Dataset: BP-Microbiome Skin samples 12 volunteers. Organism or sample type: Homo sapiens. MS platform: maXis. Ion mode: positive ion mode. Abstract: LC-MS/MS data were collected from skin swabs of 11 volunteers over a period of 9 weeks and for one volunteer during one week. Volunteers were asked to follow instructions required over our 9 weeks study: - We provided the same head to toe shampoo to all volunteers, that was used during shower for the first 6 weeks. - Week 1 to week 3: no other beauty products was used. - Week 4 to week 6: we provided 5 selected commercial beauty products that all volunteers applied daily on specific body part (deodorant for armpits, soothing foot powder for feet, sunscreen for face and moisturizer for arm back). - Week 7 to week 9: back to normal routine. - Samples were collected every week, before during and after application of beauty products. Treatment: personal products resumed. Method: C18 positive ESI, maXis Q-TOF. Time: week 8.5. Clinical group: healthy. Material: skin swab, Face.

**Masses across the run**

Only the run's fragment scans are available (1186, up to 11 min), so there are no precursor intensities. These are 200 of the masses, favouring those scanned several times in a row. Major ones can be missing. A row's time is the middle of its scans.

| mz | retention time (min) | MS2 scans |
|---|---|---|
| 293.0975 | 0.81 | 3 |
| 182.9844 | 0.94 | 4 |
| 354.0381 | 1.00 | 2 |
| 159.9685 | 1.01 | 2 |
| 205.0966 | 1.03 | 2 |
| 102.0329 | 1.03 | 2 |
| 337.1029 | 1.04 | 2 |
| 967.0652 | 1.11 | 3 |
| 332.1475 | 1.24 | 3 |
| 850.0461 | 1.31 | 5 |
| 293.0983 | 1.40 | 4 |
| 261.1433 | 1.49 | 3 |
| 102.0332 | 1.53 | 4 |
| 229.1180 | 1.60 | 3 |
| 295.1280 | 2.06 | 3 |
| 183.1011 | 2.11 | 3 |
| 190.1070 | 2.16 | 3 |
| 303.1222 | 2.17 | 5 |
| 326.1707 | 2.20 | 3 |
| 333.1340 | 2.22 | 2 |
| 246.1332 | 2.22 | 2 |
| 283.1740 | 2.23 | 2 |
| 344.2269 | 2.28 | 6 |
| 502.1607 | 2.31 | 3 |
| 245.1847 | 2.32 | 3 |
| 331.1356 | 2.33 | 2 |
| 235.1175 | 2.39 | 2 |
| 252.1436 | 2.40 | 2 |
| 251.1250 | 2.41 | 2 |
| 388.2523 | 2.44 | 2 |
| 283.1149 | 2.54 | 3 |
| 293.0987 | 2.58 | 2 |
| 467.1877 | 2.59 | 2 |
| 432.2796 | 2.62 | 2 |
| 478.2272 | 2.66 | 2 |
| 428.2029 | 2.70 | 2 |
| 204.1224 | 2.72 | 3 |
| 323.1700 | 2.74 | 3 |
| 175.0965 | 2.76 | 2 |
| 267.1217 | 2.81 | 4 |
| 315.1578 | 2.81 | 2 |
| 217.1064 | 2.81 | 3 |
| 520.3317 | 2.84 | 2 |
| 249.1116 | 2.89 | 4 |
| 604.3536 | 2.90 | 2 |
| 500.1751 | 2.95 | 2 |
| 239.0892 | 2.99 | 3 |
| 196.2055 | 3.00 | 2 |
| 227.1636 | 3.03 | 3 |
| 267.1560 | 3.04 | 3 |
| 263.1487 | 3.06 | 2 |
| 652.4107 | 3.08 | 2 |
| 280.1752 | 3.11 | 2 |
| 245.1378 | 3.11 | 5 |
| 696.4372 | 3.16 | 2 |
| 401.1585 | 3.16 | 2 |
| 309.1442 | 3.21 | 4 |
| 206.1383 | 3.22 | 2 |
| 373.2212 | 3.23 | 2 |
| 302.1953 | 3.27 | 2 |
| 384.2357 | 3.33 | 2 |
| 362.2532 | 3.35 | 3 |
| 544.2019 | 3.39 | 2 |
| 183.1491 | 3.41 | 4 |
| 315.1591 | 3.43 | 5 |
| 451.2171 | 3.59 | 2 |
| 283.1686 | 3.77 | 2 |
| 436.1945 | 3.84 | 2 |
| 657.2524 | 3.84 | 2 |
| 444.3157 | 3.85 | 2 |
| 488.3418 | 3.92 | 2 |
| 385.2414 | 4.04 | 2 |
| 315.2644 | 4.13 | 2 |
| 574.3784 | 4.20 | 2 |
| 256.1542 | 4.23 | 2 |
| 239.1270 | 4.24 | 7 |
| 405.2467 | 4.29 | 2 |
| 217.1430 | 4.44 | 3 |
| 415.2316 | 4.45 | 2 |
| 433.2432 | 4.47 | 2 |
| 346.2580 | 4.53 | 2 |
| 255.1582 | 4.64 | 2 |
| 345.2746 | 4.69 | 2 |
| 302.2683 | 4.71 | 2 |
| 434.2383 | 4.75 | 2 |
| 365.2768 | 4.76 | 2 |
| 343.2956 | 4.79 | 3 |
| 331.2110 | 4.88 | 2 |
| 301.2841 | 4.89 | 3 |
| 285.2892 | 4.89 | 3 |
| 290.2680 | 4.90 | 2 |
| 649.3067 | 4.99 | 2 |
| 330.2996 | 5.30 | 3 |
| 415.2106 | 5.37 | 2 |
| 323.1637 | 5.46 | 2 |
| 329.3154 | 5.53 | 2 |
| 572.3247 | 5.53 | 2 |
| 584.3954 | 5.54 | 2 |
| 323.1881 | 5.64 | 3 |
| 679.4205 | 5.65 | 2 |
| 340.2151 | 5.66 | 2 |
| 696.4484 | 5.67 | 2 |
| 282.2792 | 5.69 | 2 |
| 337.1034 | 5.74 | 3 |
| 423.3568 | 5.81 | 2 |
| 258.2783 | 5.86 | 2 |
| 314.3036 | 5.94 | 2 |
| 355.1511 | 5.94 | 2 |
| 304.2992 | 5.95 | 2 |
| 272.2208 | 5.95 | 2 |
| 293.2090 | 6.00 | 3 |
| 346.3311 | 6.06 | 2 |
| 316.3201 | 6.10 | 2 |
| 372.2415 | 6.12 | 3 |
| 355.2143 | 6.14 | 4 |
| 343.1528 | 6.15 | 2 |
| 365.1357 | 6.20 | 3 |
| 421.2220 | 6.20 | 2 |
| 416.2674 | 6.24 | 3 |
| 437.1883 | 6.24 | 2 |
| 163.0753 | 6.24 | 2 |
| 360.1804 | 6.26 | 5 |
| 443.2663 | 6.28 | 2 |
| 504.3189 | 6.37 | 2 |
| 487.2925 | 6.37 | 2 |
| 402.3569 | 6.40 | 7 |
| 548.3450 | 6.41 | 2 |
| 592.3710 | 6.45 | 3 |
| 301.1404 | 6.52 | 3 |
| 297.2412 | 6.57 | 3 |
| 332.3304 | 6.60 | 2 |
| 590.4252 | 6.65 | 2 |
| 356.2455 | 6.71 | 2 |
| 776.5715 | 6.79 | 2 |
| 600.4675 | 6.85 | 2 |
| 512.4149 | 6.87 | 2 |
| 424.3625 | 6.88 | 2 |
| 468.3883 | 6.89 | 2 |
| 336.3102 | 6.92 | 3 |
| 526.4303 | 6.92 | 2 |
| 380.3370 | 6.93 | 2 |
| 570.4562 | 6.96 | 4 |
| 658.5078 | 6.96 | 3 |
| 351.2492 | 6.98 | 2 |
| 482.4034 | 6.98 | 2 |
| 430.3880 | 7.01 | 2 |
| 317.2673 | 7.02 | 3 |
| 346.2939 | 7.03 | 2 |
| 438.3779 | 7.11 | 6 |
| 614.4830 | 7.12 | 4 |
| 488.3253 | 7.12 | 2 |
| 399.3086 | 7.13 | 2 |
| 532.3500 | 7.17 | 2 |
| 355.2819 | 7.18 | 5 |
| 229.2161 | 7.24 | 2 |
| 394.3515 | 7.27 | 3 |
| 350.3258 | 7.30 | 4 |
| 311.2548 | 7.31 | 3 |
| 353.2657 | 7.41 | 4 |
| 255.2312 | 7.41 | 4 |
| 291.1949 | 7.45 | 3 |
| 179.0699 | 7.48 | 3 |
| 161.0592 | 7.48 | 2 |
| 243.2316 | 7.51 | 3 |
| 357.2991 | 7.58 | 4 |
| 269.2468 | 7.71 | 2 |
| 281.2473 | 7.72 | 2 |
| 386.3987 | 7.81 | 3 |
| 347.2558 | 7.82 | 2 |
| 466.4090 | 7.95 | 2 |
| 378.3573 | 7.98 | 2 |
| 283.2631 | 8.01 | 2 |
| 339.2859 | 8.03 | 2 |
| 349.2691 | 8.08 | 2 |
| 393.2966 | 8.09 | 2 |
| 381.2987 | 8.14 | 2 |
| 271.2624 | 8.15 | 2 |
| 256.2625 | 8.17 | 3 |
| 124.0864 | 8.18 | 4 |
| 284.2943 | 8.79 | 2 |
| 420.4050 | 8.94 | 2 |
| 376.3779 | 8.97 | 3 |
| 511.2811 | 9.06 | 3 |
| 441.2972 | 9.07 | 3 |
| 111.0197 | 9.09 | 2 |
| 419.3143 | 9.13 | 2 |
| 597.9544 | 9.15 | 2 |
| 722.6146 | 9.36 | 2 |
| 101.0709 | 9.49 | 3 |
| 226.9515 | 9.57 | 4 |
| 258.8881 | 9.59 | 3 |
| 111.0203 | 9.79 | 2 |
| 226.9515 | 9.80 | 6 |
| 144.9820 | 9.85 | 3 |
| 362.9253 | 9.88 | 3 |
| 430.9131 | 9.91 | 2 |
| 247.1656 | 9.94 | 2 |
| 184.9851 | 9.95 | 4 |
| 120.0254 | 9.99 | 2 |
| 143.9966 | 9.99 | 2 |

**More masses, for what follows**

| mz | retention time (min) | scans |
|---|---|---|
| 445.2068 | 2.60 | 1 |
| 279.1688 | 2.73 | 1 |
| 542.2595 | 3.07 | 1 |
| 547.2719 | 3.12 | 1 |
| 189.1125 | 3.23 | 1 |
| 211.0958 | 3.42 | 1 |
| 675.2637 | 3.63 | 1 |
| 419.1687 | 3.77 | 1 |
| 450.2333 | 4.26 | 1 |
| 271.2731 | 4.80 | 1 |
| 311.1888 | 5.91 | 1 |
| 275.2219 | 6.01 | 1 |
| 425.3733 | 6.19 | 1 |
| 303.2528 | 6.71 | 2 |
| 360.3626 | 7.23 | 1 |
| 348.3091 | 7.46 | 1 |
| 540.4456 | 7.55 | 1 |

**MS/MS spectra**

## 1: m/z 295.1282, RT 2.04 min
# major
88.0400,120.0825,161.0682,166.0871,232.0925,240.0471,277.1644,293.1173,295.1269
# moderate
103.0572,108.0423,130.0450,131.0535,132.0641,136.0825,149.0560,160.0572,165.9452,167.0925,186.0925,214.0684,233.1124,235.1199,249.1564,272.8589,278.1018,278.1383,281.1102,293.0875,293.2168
[M+H]+ of C14H18N2O5; best candidate, uncertain: Glutamylphenylalanine, NC(CCC(=O)NC(Cc1ccccc1)C(=O)O)C(=O)O.

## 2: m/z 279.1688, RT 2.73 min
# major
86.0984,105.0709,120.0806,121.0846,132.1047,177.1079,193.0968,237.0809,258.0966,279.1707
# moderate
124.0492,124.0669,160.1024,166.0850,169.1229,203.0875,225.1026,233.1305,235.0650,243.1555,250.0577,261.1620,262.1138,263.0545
[M+H]+ of C15H22N2O3; a weak lead is H-Phe-Leu-OH, CC(C)CC(NC(=O)C(N)Cc1ccccc1)C(=O)O or something close to it.

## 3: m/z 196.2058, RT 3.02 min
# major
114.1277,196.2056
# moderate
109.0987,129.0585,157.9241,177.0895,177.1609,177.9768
Likely N,N-Dicyclohexylmethylamine, CN(C1CCCCC1)C1CCCCC1 (C13H25N, [M+H]+).

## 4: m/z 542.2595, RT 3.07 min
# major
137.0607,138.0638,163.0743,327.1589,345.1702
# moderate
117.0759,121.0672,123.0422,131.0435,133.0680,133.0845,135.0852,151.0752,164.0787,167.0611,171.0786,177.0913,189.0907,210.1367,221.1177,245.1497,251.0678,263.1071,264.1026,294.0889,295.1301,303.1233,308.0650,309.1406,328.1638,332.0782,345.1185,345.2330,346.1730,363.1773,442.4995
[M+NH4]+ of C26H36O11; a weak lead is Secoisolariciresinol monoglucoside, COc1cc(CC(CO)C(COC2OC(CO)C(O)C(O)C2O)Cc2ccc(O)c(OC)c2)ccc1O or something close to it. Confidence 0.51.
Assigned peaks: 363.1773 C20H27O6+ | 345.1702 C20H25O5+ | 345.1185 C15H21O9+ | 303.1233 C17H19O5+ | 295.1301 C19H19O3+ | 264.1026 C17H14NO2+ | 263.1071 C18H15O2+ | 251.0678 C16H11O3+ | 221.1177 C13H17O3+ | 189.0907 C12H13O2+ | 177.0913 C11H13O2+ | 163.0743 C10H11O2+ | 151.0752 C9H11O2+ | 137.0607 C8H9O2+ | 133.0845 C6H13O3+
Structure candidates for C26H36O11 [M+NH4]+, most likely first: Secoisolariciresinol monoglucoside, COc1cc(CC(CO)C(COC2OC(CO)C(O)C(O)C2O)Cc2ccc(O)c(OC)c2)ccc1O 0.40 | COc1cc(CC(CO)C(CO)Cc2ccc(OC3OC(CO)C(O)C(O)C3O)c(OC)c2)ccc1O 0.11 | none of these 0.49

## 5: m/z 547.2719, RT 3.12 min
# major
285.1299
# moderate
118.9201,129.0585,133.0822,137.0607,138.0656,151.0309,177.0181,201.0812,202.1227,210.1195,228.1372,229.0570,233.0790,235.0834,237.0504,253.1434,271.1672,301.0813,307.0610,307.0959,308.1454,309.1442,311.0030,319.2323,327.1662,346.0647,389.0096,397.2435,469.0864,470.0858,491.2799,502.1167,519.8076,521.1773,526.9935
A weak lead: MG 9:1;O2, C12H22O6, [2M+Na]+. Another ion of the same compound would help confirm this. Confidence 0.51.
Assigned peaks: 491.2799 C22H44NaO10+ | 397.2435 C18H37O9+ | 327.1662 C13H27O9+ | 307.0610 C9H16NaO10+ | 285.1299 C12H22NaO6+ | 253.1434 C14H21O4+ | 229.0570 C6H13O9+ | 177.0181 C9H5O4+ | 137.0607 C8H9O2+

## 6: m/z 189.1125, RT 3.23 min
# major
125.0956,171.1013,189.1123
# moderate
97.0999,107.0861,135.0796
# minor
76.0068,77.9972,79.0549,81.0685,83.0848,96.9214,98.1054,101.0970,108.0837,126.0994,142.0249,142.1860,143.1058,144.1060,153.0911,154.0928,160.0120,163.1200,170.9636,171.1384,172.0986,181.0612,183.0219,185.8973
Azelaic acid, C9H16O4, [M+H]+, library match (level 2). SMILES O=C(O)CCCCCCCC(=O)O Shorthand FA 9:1;O2.
Assigned peaks: 189.1123 C9H17O4+ (precursor) | 171.1013 C9H15O3+ | 153.0911 C9H13O2+ | 143.1058 C8H15O2+ | 135.0796 C9H11O+ | 125.0956 C8H13O+ | 107.0861 C8H11+ | 97.0999 C7H13+ | 83.0848 C6H11+

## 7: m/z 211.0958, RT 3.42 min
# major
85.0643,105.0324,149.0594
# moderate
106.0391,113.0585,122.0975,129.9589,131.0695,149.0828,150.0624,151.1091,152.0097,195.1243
[M+H]+ of C11H14O4; best candidate, uncertain: 2-(2-Hydroxyethoxy)ethyl benzoate, O=C(OCCOCCO)c1ccccc1. Confidence 0.60.
Assigned peaks: 149.0594 C9H9O2+ | 131.0695 C6H11O3+ | 113.0585 C6H9O2+ | 105.0324 C7H5O+ | 85.0643 C5H9O+
Structure candidates for C11H14O4 [M+H]+, most likely first: 2-(2-Hydroxyethoxy)ethyl benzoate, O=C(OCCOCCO)c1ccccc1 0.60 | none of these 0.40

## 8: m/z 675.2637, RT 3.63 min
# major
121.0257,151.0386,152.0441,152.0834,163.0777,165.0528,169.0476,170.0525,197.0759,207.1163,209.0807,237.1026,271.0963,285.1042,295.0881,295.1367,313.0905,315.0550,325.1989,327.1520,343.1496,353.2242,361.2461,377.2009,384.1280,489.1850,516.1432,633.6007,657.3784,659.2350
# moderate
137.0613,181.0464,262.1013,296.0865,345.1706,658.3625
[M+H]+ of C34H42O14; a weak lead is COc1cc(CC(CO)C(CO)Cc2ccc(OC3OC(COC(=O)c4ccc(O)c(OC)c4)C(O)C(O)C3O)c(OC)c2)ccc1O or something close to it. A better scan would help confirm this. Confidence 0.52.
Assigned peaks: 659.2350 C33H39O14+ | 353.2242 C27H29+ | 345.1706 C20H25O5+ | 343.1496 C27H19+ | 325.1989 C18H29O5+ | 315.0550 C9H15O12+ | 313.0905 C14H17O8+ | 295.1367 C12H23O8+ | 271.0963 C16H15O4+ | 209.0807 C11H13O4+ | 207.1163 C16H15+ | 151.0386 C8H7O3+
Structure candidates for C34H42O14 [M+H]+, most likely first: COc1cc(CC(CO)C(CO)Cc2ccc(OC3OC(COC(=O)c4ccc(O)c(OC)c4)C(O)C(O)C3O)c(OC)c2)ccc1O 0.39 | none of these 0.61

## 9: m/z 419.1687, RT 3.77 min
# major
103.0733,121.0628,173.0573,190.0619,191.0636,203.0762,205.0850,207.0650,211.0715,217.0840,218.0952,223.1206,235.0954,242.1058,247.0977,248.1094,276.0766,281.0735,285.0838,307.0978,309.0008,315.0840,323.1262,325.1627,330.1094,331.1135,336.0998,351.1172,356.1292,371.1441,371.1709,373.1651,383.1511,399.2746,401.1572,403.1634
[M+H]+ of C22H26O8; a weak lead is syringaresinol, COc1cc(C2OCC3C(c4cc(OC)c(O)c(OC)c4)OCC23)cc(OC)c1O or something close to it.

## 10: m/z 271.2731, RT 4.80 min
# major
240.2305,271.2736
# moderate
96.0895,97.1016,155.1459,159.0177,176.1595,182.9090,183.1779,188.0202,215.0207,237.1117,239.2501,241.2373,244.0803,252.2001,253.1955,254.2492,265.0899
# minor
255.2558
[M+H]+ of C16H34N2O; a weak lead is putrescine-C12:0, CCCCCCCCCCCC(=O)NCCCCN or something close to it. Confidence 0.53.
Assigned peaks: 271.2736 C16H35N2O+ (precursor) | 254.2492 C16H32NO+ | 240.2305 C15H30NO+ | 239.2501 C15H31N2+ | 97.1016 C7H13+

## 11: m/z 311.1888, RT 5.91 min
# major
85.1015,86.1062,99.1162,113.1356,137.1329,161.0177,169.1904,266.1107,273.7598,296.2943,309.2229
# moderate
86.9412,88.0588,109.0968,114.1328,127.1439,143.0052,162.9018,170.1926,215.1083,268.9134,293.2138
[M+H]+ of C14H30O5S; a weak lead is C12-ae1s (tentative), CCCCCCCCCCCCOCCOS(=O)(=O)O or something close to it. Much of the strong signal is not assigned to this ion.

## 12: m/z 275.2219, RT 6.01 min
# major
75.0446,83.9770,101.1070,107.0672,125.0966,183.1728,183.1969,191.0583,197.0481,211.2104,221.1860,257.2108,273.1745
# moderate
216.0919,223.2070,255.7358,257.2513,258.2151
A weak lead: MG 12:0, C15H30O4, [M+H]+.

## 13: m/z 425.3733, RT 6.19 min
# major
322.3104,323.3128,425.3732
[M+H]+ of C25H48N2O3; a weak lead is CCCCCCCCC=CCCCCCCCC(=O)NCCC[N+](C)(C)CC(=O)[O-] or something close to it. Confidence 0.66.
Assigned peaks: 425.3732 C25H49N2O3+ (precursor) | 322.3104 C21H40NO+

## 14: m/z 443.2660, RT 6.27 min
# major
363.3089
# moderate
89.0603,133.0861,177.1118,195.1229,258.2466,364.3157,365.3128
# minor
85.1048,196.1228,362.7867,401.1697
Likely CCCCCCCCCCCCOCCOCCOCCOCCOS(=O)(=O)O or a close isomer (C20H42O8S, [M+H]+). Confidence 0.71.
Assigned peaks: 363.3089 C20H43O5+ | 195.1229 C8H19O5+ | 177.1118 C8H17O4+ | 133.0861 C6H13O3+ | 89.0603 C4H9O2+

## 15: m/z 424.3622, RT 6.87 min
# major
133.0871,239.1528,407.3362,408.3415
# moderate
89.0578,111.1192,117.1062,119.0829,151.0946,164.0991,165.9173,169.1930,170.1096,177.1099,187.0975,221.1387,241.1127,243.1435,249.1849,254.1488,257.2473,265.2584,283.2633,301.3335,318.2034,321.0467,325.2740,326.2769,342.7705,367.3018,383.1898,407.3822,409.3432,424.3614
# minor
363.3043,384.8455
Likely Laureth-5, CCCCCCCCCCCCOCCOCCOCCOCCOCCO or a close isomer (C22H46O6, [M+NH4]+). Confidence 0.83.
Assigned peaks: 424.3614 C22H50NO6+ (precursor) | 407.3362 C22H47O6+ | 325.2740 C20H37O3+ | 187.0975 C9H15O4+

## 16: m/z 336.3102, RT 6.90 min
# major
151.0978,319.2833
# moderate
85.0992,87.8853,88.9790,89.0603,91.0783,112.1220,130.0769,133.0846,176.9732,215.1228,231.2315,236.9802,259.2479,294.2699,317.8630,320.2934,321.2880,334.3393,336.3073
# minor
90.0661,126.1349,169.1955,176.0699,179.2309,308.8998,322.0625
Likely Triethylene Glycol Monododecyl Ether, CCCCCCCCCCCCOCCOCCOCCO or a close isomer (C18H38O4, [M+NH4]+). Confidence 0.76. Likely class: Organooxygen compounds.
Assigned peaks: 336.3073 C18H42NO4+ (precursor) | 319.2833 C18H39O4+ | 231.2315 C14H31O2+ | 169.1955 C12H25+

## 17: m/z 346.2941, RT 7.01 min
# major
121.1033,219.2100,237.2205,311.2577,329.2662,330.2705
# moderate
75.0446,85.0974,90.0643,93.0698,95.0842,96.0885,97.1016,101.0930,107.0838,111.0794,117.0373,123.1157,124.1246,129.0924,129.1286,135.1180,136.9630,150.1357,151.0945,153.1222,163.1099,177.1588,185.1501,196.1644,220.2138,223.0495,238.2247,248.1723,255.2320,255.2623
A weak lead: MG 16:1, C19H36O4, [M+NH4]+. Confidence 0.65.
Assigned peaks: 329.2662 C19H37O4+ | 311.2577 C19H35O3+ | 255.2320 C16H31O2+ | 237.2205 C16H29O+ | 219.2100 C16H27+ | 135.1180 C10H15+ | 129.1286 C8H17O+ | 123.1157 C9H15+ | 111.0794 C7H11O+ | 97.1016 C7H13+ | 95.0842 C7H11+ | 93.0698 C7H9+ | 75.0446 C3H7O2+

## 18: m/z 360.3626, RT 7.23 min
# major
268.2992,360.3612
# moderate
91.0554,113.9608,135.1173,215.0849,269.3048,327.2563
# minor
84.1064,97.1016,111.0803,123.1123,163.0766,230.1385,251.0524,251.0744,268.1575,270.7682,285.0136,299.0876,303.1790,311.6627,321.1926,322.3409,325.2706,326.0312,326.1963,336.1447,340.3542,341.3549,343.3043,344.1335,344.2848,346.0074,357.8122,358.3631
[M]+ of C25H46N; a weak lead is Cetalkonium, CCCCCCCCCCCCCCCC[N+](C)(C)Cc1ccccc1 or something close to it.

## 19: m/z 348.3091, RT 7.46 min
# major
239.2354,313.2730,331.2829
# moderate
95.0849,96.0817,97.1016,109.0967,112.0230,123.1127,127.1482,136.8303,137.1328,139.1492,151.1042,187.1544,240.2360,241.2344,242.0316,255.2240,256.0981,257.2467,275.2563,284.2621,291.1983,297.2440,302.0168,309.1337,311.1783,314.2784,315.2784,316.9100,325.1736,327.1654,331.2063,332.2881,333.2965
Likely the lipid MG 16:0 (C19H38O4, [M+NH4]+). Confidence 0.73.
Assigned peaks: 331.2829 C19H39O4+ | 313.2730 C19H37O3+ | 275.2563 C16H35O3+ | 257.2467 C16H33O2+ | 239.2354 C16H31O+ | 139.1492 C10H19+ | 137.1328 C10H17+ | 127.1482 C9H19+ | 97.1016 C7H13+ | 95.0849 C7H11+

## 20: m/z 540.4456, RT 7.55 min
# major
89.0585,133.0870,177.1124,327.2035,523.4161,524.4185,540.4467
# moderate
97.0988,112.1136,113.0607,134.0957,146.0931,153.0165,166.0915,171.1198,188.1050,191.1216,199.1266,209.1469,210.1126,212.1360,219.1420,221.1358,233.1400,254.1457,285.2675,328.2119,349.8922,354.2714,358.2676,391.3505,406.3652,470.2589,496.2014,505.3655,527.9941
[M+NH4]+ of C28H58O8; a weak lead is CCCCCCCCCCCCCCOCCOCCOCCOCCOCCOCCOCCO or something close to it. Confidence 0.68.
Assigned peaks: 540.4467 C28H62NO8+ (precursor) | 523.4161 C28H59O8+ | 406.3652 C26H48NO2+ | 327.2035 C14H31O8+ | 210.1126 C11H16NO3+ | 113.0607 C6H9O2+

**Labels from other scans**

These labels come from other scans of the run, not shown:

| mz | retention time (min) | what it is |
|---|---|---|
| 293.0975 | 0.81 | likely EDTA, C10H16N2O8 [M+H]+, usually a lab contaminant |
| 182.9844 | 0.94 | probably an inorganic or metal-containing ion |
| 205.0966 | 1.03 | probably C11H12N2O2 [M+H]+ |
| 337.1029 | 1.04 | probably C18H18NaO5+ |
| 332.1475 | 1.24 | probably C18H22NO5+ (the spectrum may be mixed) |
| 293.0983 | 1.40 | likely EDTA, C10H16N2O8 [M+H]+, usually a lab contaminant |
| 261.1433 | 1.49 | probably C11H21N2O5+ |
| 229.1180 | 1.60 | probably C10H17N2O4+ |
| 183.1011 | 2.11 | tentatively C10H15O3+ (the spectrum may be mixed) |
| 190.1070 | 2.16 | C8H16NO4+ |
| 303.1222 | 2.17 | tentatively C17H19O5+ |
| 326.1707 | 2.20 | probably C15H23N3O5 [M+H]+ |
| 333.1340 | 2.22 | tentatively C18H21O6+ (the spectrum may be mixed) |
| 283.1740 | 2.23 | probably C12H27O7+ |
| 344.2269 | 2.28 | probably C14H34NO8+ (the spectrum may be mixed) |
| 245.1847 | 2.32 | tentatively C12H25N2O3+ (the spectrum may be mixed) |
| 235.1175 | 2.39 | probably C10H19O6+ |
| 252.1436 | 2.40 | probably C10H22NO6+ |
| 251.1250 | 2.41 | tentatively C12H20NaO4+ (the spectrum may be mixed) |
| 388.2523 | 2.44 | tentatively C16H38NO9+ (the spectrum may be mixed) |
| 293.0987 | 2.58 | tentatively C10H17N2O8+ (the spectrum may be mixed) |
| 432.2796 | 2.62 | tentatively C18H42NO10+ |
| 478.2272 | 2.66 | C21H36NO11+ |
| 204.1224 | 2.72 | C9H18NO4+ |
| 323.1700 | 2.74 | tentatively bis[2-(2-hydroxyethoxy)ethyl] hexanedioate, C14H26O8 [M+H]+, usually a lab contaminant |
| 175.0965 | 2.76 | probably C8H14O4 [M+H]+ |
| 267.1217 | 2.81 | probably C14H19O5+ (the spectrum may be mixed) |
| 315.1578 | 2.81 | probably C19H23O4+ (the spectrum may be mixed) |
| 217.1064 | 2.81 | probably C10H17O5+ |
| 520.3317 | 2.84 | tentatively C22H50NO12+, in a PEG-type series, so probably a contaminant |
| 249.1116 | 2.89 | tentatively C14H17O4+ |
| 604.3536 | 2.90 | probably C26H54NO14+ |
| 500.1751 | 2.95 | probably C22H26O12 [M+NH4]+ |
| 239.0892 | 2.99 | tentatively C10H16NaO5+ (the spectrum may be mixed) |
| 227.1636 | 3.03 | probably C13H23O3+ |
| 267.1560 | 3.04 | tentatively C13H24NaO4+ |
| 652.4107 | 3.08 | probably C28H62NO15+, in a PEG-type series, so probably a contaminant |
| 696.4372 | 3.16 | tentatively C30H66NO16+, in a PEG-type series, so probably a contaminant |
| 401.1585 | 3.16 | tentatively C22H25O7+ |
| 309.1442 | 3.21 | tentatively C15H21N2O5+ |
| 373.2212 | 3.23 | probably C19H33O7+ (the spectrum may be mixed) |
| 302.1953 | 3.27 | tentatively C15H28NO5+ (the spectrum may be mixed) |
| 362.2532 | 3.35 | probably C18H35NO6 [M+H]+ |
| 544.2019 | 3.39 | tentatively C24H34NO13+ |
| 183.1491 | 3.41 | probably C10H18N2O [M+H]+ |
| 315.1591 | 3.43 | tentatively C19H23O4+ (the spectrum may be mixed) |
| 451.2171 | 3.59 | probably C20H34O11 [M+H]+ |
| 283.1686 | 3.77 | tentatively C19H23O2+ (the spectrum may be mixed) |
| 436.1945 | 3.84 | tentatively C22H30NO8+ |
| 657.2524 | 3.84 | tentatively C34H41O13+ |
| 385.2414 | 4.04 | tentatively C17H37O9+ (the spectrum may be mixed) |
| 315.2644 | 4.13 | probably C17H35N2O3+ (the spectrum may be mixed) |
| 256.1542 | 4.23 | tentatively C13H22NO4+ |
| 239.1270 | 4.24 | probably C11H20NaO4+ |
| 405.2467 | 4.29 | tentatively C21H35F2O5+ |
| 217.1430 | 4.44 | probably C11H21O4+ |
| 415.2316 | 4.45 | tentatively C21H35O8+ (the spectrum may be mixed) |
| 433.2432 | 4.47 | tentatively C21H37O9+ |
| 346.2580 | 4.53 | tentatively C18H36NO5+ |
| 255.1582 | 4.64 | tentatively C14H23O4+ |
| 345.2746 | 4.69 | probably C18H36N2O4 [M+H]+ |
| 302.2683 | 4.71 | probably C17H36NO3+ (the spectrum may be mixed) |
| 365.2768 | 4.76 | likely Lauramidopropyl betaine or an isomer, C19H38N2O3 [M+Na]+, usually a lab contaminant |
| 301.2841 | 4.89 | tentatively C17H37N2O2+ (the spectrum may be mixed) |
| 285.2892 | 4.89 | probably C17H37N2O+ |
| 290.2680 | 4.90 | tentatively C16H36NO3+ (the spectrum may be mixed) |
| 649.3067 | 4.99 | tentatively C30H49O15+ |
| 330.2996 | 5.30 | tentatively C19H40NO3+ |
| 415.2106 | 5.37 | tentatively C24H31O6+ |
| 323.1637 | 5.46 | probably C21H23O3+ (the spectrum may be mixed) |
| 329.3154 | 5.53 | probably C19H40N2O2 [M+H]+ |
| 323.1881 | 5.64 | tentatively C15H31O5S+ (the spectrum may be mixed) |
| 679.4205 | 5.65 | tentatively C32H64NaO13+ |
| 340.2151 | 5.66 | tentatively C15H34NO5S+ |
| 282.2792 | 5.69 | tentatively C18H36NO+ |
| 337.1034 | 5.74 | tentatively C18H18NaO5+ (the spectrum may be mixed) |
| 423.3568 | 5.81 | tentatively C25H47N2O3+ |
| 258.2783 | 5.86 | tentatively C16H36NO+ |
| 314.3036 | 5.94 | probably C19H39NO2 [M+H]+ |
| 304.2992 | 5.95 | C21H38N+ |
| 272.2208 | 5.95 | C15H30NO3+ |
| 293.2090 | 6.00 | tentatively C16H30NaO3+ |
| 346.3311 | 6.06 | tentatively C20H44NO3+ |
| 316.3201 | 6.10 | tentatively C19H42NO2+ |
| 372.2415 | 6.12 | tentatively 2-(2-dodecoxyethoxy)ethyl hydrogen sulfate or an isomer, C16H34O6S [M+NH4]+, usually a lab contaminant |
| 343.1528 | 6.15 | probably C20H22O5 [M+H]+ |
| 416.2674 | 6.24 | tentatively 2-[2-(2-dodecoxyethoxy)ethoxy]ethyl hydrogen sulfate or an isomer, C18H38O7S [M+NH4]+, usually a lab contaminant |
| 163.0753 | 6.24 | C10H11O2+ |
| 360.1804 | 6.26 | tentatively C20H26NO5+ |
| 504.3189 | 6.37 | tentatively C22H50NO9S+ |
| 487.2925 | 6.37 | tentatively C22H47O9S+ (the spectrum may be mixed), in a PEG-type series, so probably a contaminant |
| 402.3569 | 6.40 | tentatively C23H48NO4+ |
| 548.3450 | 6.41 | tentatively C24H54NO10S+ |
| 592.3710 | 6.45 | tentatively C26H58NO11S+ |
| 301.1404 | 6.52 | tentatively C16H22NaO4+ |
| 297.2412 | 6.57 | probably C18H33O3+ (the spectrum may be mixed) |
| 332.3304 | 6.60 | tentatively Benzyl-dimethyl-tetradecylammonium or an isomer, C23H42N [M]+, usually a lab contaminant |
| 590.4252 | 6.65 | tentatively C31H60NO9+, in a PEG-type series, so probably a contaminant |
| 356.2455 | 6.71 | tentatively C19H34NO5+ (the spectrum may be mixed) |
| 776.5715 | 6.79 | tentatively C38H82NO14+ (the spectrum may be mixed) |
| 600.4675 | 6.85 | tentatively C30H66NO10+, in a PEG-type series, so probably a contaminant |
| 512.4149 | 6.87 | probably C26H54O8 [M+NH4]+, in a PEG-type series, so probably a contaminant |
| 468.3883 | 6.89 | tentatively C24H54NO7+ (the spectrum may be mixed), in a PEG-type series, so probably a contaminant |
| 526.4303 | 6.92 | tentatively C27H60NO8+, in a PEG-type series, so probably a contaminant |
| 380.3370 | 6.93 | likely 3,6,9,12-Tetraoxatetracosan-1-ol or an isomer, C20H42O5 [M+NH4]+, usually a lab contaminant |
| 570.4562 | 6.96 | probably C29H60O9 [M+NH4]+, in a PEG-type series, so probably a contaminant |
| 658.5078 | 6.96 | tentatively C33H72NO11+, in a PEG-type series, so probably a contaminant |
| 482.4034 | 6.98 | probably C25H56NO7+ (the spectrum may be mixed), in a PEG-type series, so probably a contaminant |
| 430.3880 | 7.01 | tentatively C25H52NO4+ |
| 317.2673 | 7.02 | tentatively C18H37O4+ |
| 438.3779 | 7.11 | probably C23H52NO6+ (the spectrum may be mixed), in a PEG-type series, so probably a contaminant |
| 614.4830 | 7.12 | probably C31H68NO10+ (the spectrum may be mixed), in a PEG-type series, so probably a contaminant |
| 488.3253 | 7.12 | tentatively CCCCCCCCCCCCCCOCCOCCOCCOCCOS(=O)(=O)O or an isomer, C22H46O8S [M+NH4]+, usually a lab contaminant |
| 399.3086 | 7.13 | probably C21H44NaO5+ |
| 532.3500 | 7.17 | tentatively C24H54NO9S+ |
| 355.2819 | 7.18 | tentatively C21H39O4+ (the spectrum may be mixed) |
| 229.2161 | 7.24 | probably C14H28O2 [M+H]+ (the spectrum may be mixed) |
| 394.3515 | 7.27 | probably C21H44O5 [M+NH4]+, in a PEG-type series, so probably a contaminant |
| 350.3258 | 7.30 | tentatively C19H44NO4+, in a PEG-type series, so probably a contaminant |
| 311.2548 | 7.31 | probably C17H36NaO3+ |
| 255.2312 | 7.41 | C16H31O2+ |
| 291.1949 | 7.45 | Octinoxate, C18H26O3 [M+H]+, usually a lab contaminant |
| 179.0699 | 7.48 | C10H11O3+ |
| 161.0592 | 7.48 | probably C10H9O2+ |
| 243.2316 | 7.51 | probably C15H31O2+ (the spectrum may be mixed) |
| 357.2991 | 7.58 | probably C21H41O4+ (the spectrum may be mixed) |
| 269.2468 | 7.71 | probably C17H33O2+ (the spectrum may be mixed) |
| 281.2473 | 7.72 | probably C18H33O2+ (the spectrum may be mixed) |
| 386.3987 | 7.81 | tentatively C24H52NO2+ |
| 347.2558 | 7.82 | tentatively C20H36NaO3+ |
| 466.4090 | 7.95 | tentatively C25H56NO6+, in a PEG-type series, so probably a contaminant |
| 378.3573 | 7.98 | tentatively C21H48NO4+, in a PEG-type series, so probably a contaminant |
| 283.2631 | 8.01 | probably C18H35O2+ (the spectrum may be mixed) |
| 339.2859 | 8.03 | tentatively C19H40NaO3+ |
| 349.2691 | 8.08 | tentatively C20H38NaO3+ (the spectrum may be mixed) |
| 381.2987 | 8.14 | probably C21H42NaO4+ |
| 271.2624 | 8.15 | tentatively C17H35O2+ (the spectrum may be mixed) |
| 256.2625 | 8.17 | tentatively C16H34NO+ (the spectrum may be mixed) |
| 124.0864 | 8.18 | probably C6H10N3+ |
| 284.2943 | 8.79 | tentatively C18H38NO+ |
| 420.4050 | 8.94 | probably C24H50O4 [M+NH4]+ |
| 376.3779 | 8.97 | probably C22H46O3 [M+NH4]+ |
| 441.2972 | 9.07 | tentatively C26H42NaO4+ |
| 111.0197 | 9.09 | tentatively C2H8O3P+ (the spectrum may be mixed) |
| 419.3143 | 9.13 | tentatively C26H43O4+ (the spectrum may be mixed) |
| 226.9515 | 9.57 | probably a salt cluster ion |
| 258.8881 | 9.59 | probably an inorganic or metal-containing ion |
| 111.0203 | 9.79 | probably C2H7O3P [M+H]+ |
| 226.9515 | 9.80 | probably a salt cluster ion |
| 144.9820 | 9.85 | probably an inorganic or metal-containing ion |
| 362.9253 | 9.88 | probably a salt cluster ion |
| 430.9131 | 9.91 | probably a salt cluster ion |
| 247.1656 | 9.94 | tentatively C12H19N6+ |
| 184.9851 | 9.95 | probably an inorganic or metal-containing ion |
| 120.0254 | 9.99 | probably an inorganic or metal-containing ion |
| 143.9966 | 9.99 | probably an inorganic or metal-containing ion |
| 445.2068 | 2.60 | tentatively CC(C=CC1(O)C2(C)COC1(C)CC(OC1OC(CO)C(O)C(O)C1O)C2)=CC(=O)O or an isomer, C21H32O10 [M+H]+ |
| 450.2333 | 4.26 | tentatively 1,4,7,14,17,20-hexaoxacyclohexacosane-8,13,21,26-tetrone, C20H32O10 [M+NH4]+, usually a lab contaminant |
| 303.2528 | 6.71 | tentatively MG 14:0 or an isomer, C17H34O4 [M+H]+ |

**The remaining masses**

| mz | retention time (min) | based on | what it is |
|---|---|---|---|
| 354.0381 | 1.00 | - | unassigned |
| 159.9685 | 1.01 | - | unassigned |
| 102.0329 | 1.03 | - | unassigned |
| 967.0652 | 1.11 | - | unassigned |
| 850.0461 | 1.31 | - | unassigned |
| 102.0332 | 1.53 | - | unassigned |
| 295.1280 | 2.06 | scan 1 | tentatively Glutamylphenylalanine, C14H18N2O5 [M+H]+ |
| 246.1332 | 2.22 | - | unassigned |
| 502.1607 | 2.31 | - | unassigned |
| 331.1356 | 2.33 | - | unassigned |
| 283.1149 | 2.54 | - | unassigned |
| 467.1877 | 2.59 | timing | probably [M+Na]+ of the molecule that gives 445.2068 (C21H32O10) |
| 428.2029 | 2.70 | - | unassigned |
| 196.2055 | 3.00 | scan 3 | likely N,N-Dicyclohexylmethylamine, C13H25N [M+H]+, usually a lab contaminant |
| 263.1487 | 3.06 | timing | probably [M+H]+ of the molecule that gives 547.2719 (tentatively MG 9:1;O2) |
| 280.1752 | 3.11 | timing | probably [M+NH4]+ of the molecule that gives 547.2719 (tentatively MG 9:1;O2) |
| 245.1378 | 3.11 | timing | probably [M+H-H2O]+ of the molecule that gives 547.2719 (tentatively MG 9:1;O2) |
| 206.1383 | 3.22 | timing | probably [M+NH4]+ of the molecule that gives 189.1125 (putatively Azelaic acid) |
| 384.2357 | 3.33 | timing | probably [M+Na]+ of the molecule that gives 362.2532 (C18H35NO6) |
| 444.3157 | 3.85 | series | likely a PEG-type polymer or detergent, one of a series with steps of C2H4O |
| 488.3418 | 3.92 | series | likely a PEG-type polymer or detergent, one of a series with steps of C2H4O |
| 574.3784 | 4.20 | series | likely a PEG-type polymer or detergent, one of a series with steps of C2H4O |
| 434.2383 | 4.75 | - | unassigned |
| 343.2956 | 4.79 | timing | probably [M+H]+ of the molecule that gives 365.2768 (likely Lauramidopropyl betaine or an isomer), usually a lab contaminant |
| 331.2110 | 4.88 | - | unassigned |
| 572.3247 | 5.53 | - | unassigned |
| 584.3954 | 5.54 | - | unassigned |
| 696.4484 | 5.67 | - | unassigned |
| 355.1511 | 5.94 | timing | probably [M+2Na-H]+ of the molecule that gives 311.1888 (tentatively C12-ae1s (tentative) or an isomer), usually a lab contaminant |
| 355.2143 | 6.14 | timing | probably [M+H]+ of the molecule that gives 372.2415 (tentatively 2-(2-dodecoxyethoxy)ethyl hydrogen sulfate or an isomer), usually a lab contaminant |
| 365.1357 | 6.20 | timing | probably [M+Na]+ of the molecule that gives 343.1528 (C20H22O5) |
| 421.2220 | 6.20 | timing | probably [M+Na]+ of the molecule that gives 416.2674 (C18H38O7S), usually a lab contaminant |
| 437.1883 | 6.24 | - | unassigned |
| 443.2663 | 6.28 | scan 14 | likely CCCCCCCCCCCCOCCOCCOCCOCCOS(=O)(=O)O or an isomer, C20H42O8S [M+H]+, usually a lab contaminant |
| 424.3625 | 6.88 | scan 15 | likely Laureth-5 or an isomer, C22H46O6 [M+NH4]+, usually a lab contaminant |
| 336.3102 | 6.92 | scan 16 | likely Triethylene Glycol Monododecyl Ether or an isomer, C18H38O4 [M+NH4]+, usually a lab contaminant |
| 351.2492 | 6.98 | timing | probably [M+Na]+ of the molecule that gives 346.2939 (tentatively MG 16:1) |
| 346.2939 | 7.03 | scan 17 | tentatively MG 16:1, C19H36O4 [M+NH4]+ |
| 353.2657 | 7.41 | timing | probably [M+Na]+ of the molecule that gives 348.3091 (likely MG 16:0) |
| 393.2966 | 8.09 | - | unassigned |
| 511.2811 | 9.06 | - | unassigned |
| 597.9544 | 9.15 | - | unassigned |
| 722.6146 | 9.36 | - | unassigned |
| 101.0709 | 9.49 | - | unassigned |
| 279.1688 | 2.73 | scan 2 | tentatively H-Phe-Leu-OH or an isomer, C15H22N2O3 [M+H]+ |
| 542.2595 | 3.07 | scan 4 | tentatively Secoisolariciresinol monoglucoside or an isomer, C26H36O11 [M+NH4]+ |
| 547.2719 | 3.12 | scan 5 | tentatively MG 9:1;O2, C12H22O6 [2M+Na]+ |
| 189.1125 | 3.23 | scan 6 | putatively Azelaic acid, C9H16O4 [M+H]+ |
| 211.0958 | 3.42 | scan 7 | tentatively 2-(2-Hydroxyethoxy)ethyl benzoate, C11H14O4 [M+H]+, usually a lab contaminant |
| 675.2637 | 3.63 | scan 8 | tentatively COc1cc(CC(CO)C(CO)Cc2ccc(OC3OC(COC(=O)c4ccc(O)c(OC)c4)C(O)C(O)C3O)c(OC)c2)ccc1O or an isomer, C34H42O14 [M+H]+ |
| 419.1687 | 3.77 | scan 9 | tentatively syringaresinol or an isomer, C22H26O8 [M+H]+ |
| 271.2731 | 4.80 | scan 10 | tentatively putrescine-C12:0 or an isomer, C16H34N2O [M+H]+ |
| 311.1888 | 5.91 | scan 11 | tentatively C12-ae1s (tentative) or an isomer, C14H30O5S [M+H]+ (the spectrum may be mixed), usually a lab contaminant |
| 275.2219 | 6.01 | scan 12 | tentatively MG 12:0, C15H30O4 [M+H]+ |
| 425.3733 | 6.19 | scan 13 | tentatively CCCCCCCCC=CCCCCCCCC(=O)NCCC[N+](C)(C)CC(=O)[O-] or an isomer, C25H48N2O3 [M+H]+, usually a lab contaminant |
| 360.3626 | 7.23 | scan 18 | tentatively Cetalkonium or an isomer, C25H46N [M]+, usually a lab contaminant |
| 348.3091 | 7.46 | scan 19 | likely MG 16:0, C19H38O4 [M+NH4]+ |
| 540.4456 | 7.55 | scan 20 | tentatively CCCCCCCCCCCCCCOCCOCCOCCOCCOCCOCCOCCO or an isomer, C28H58O8 [M+NH4]+, usually a lab contaminant |

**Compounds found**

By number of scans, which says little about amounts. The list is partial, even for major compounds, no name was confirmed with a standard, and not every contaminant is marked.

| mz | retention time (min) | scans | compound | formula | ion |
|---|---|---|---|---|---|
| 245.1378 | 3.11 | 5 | tentatively MG 9:1;O2 | C12H22O6 | probably [M+H-H2O]+ |
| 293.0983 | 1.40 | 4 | likely EDTA, usually a lab contaminant | C10H16N2O8 | [M+H]+ |
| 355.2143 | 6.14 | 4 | tentatively 2-(2-dodecoxyethoxy)ethyl hydrogen sulfate or an isomer, usually a lab contaminant | C16H34O6S | probably [M+H]+ |
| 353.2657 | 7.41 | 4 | likely MG 16:0 | C19H38O4 | probably [M+Na]+ |
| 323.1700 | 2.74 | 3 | tentatively bis[2-(2-hydroxyethoxy)ethyl] hexanedioate, usually a lab contaminant | C14H26O8 | [M+H]+ |
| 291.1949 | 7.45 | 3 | Octinoxate, usually a lab contaminant | C18H26O3 | [M+H]+ |
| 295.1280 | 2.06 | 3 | tentatively Glutamylphenylalanine | C14H18N2O5 | [M+H]+ |
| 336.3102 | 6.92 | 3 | likely Triethylene Glycol Monododecyl Ether or an isomer, usually a lab contaminant | C18H38O4 | [M+NH4]+ |
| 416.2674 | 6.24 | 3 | tentatively 2-[2-(2-dodecoxyethoxy)ethoxy]ethyl hydrogen sulfate or an isomer, usually a lab contaminant | C18H38O7S | [M+NH4]+ |
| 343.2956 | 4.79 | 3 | likely Lauramidopropyl betaine or an isomer, usually a lab contaminant | C19H38N2O3 | probably [M+H]+ |
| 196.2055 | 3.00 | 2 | likely N,N-Dicyclohexylmethylamine, usually a lab contaminant | C13H25N | [M+H]+ |
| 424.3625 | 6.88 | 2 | likely Laureth-5 or an isomer, usually a lab contaminant | C22H46O6 | [M+NH4]+ |
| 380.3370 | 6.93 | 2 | likely 3,6,9,12-Tetraoxatetracosan-1-ol or an isomer, usually a lab contaminant | C20H42O5 | [M+NH4]+ |
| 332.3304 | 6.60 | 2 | tentatively Benzyl-dimethyl-tetradecylammonium or an isomer, usually a lab contaminant | C23H42N | [M]+ |
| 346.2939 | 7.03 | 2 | tentatively MG 16:1 | C19H36O4 | [M+NH4]+ |
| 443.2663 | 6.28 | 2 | likely CCCCCCCCCCCCOCCOCCOCCOCCOS(=O)(=O)O or an isomer, usually a lab contaminant | C20H42O8S | [M+H]+ |
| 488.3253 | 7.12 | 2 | tentatively CCCCCCCCCCCCCCOCCOCCOCCOCCOS(=O)(=O)O or an isomer, usually a lab contaminant | C22H46O8S | [M+NH4]+ |
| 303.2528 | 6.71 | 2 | tentatively MG 14:0 or an isomer | C17H34O4 | [M+H]+ |
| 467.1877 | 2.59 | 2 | tentatively CC(C=CC1(O)C2(C)COC1(C)CC(OC1OC(CO)C(O)C(O)C1O)C2)=CC(=O)O or an isomer | C21H32O10 | probably [M+Na]+ |
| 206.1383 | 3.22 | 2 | putatively Azelaic acid | C9H16O4 | probably [M+NH4]+ |
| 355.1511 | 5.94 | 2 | tentatively C12-ae1s (tentative) or an isomer (the spectrum may be mixed), usually a lab contaminant | C14H30O5S | probably [M+2Na-H]+ |
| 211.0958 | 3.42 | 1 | tentatively 2-(2-Hydroxyethoxy)ethyl benzoate, usually a lab contaminant | C11H14O4 | [M+H]+ |
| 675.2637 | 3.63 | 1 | tentatively COc1cc(CC(CO)C(CO)Cc2ccc(OC3OC(COC(=O)c4ccc(O)c(OC)c4)C(O)C(O)C3O)c(OC)c2)ccc1O or an isomer | C34H42O14 | [M+H]+ |
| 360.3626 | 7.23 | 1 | tentatively Cetalkonium or an isomer, usually a lab contaminant | C25H46N | [M]+ |
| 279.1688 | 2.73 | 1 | tentatively H-Phe-Leu-OH or an isomer | C15H22N2O3 | [M+H]+ |
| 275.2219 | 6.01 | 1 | tentatively MG 12:0 | C15H30O4 | [M+H]+ |
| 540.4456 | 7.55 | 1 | tentatively CCCCCCCCCCCCCCOCCOCCOCCOCCOCCOCCOCCO or an isomer, usually a lab contaminant | C28H58O8 | [M+NH4]+ |
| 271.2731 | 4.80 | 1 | tentatively putrescine-C12:0 or an isomer | C16H34N2O | [M+H]+ |
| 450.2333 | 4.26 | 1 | tentatively 1,4,7,14,17,20-hexaoxacyclohexacosane-8,13,21,26-tetrone, usually a lab contaminant | C20H32O10 | [M+NH4]+ |
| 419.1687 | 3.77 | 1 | tentatively syringaresinol or an isomer | C22H26O8 | [M+H]+ |
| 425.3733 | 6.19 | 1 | tentatively CCCCCCCCC=CCCCCCCCC(=O)NCCC[N+](C)(C)CC(=O)[O-] or an isomer, usually a lab contaminant | C25H48N2O3 | [M+H]+ |
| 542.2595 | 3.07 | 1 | tentatively Secoisolariciresinol monoglucoside or an isomer | C26H36O11 | [M+NH4]+ |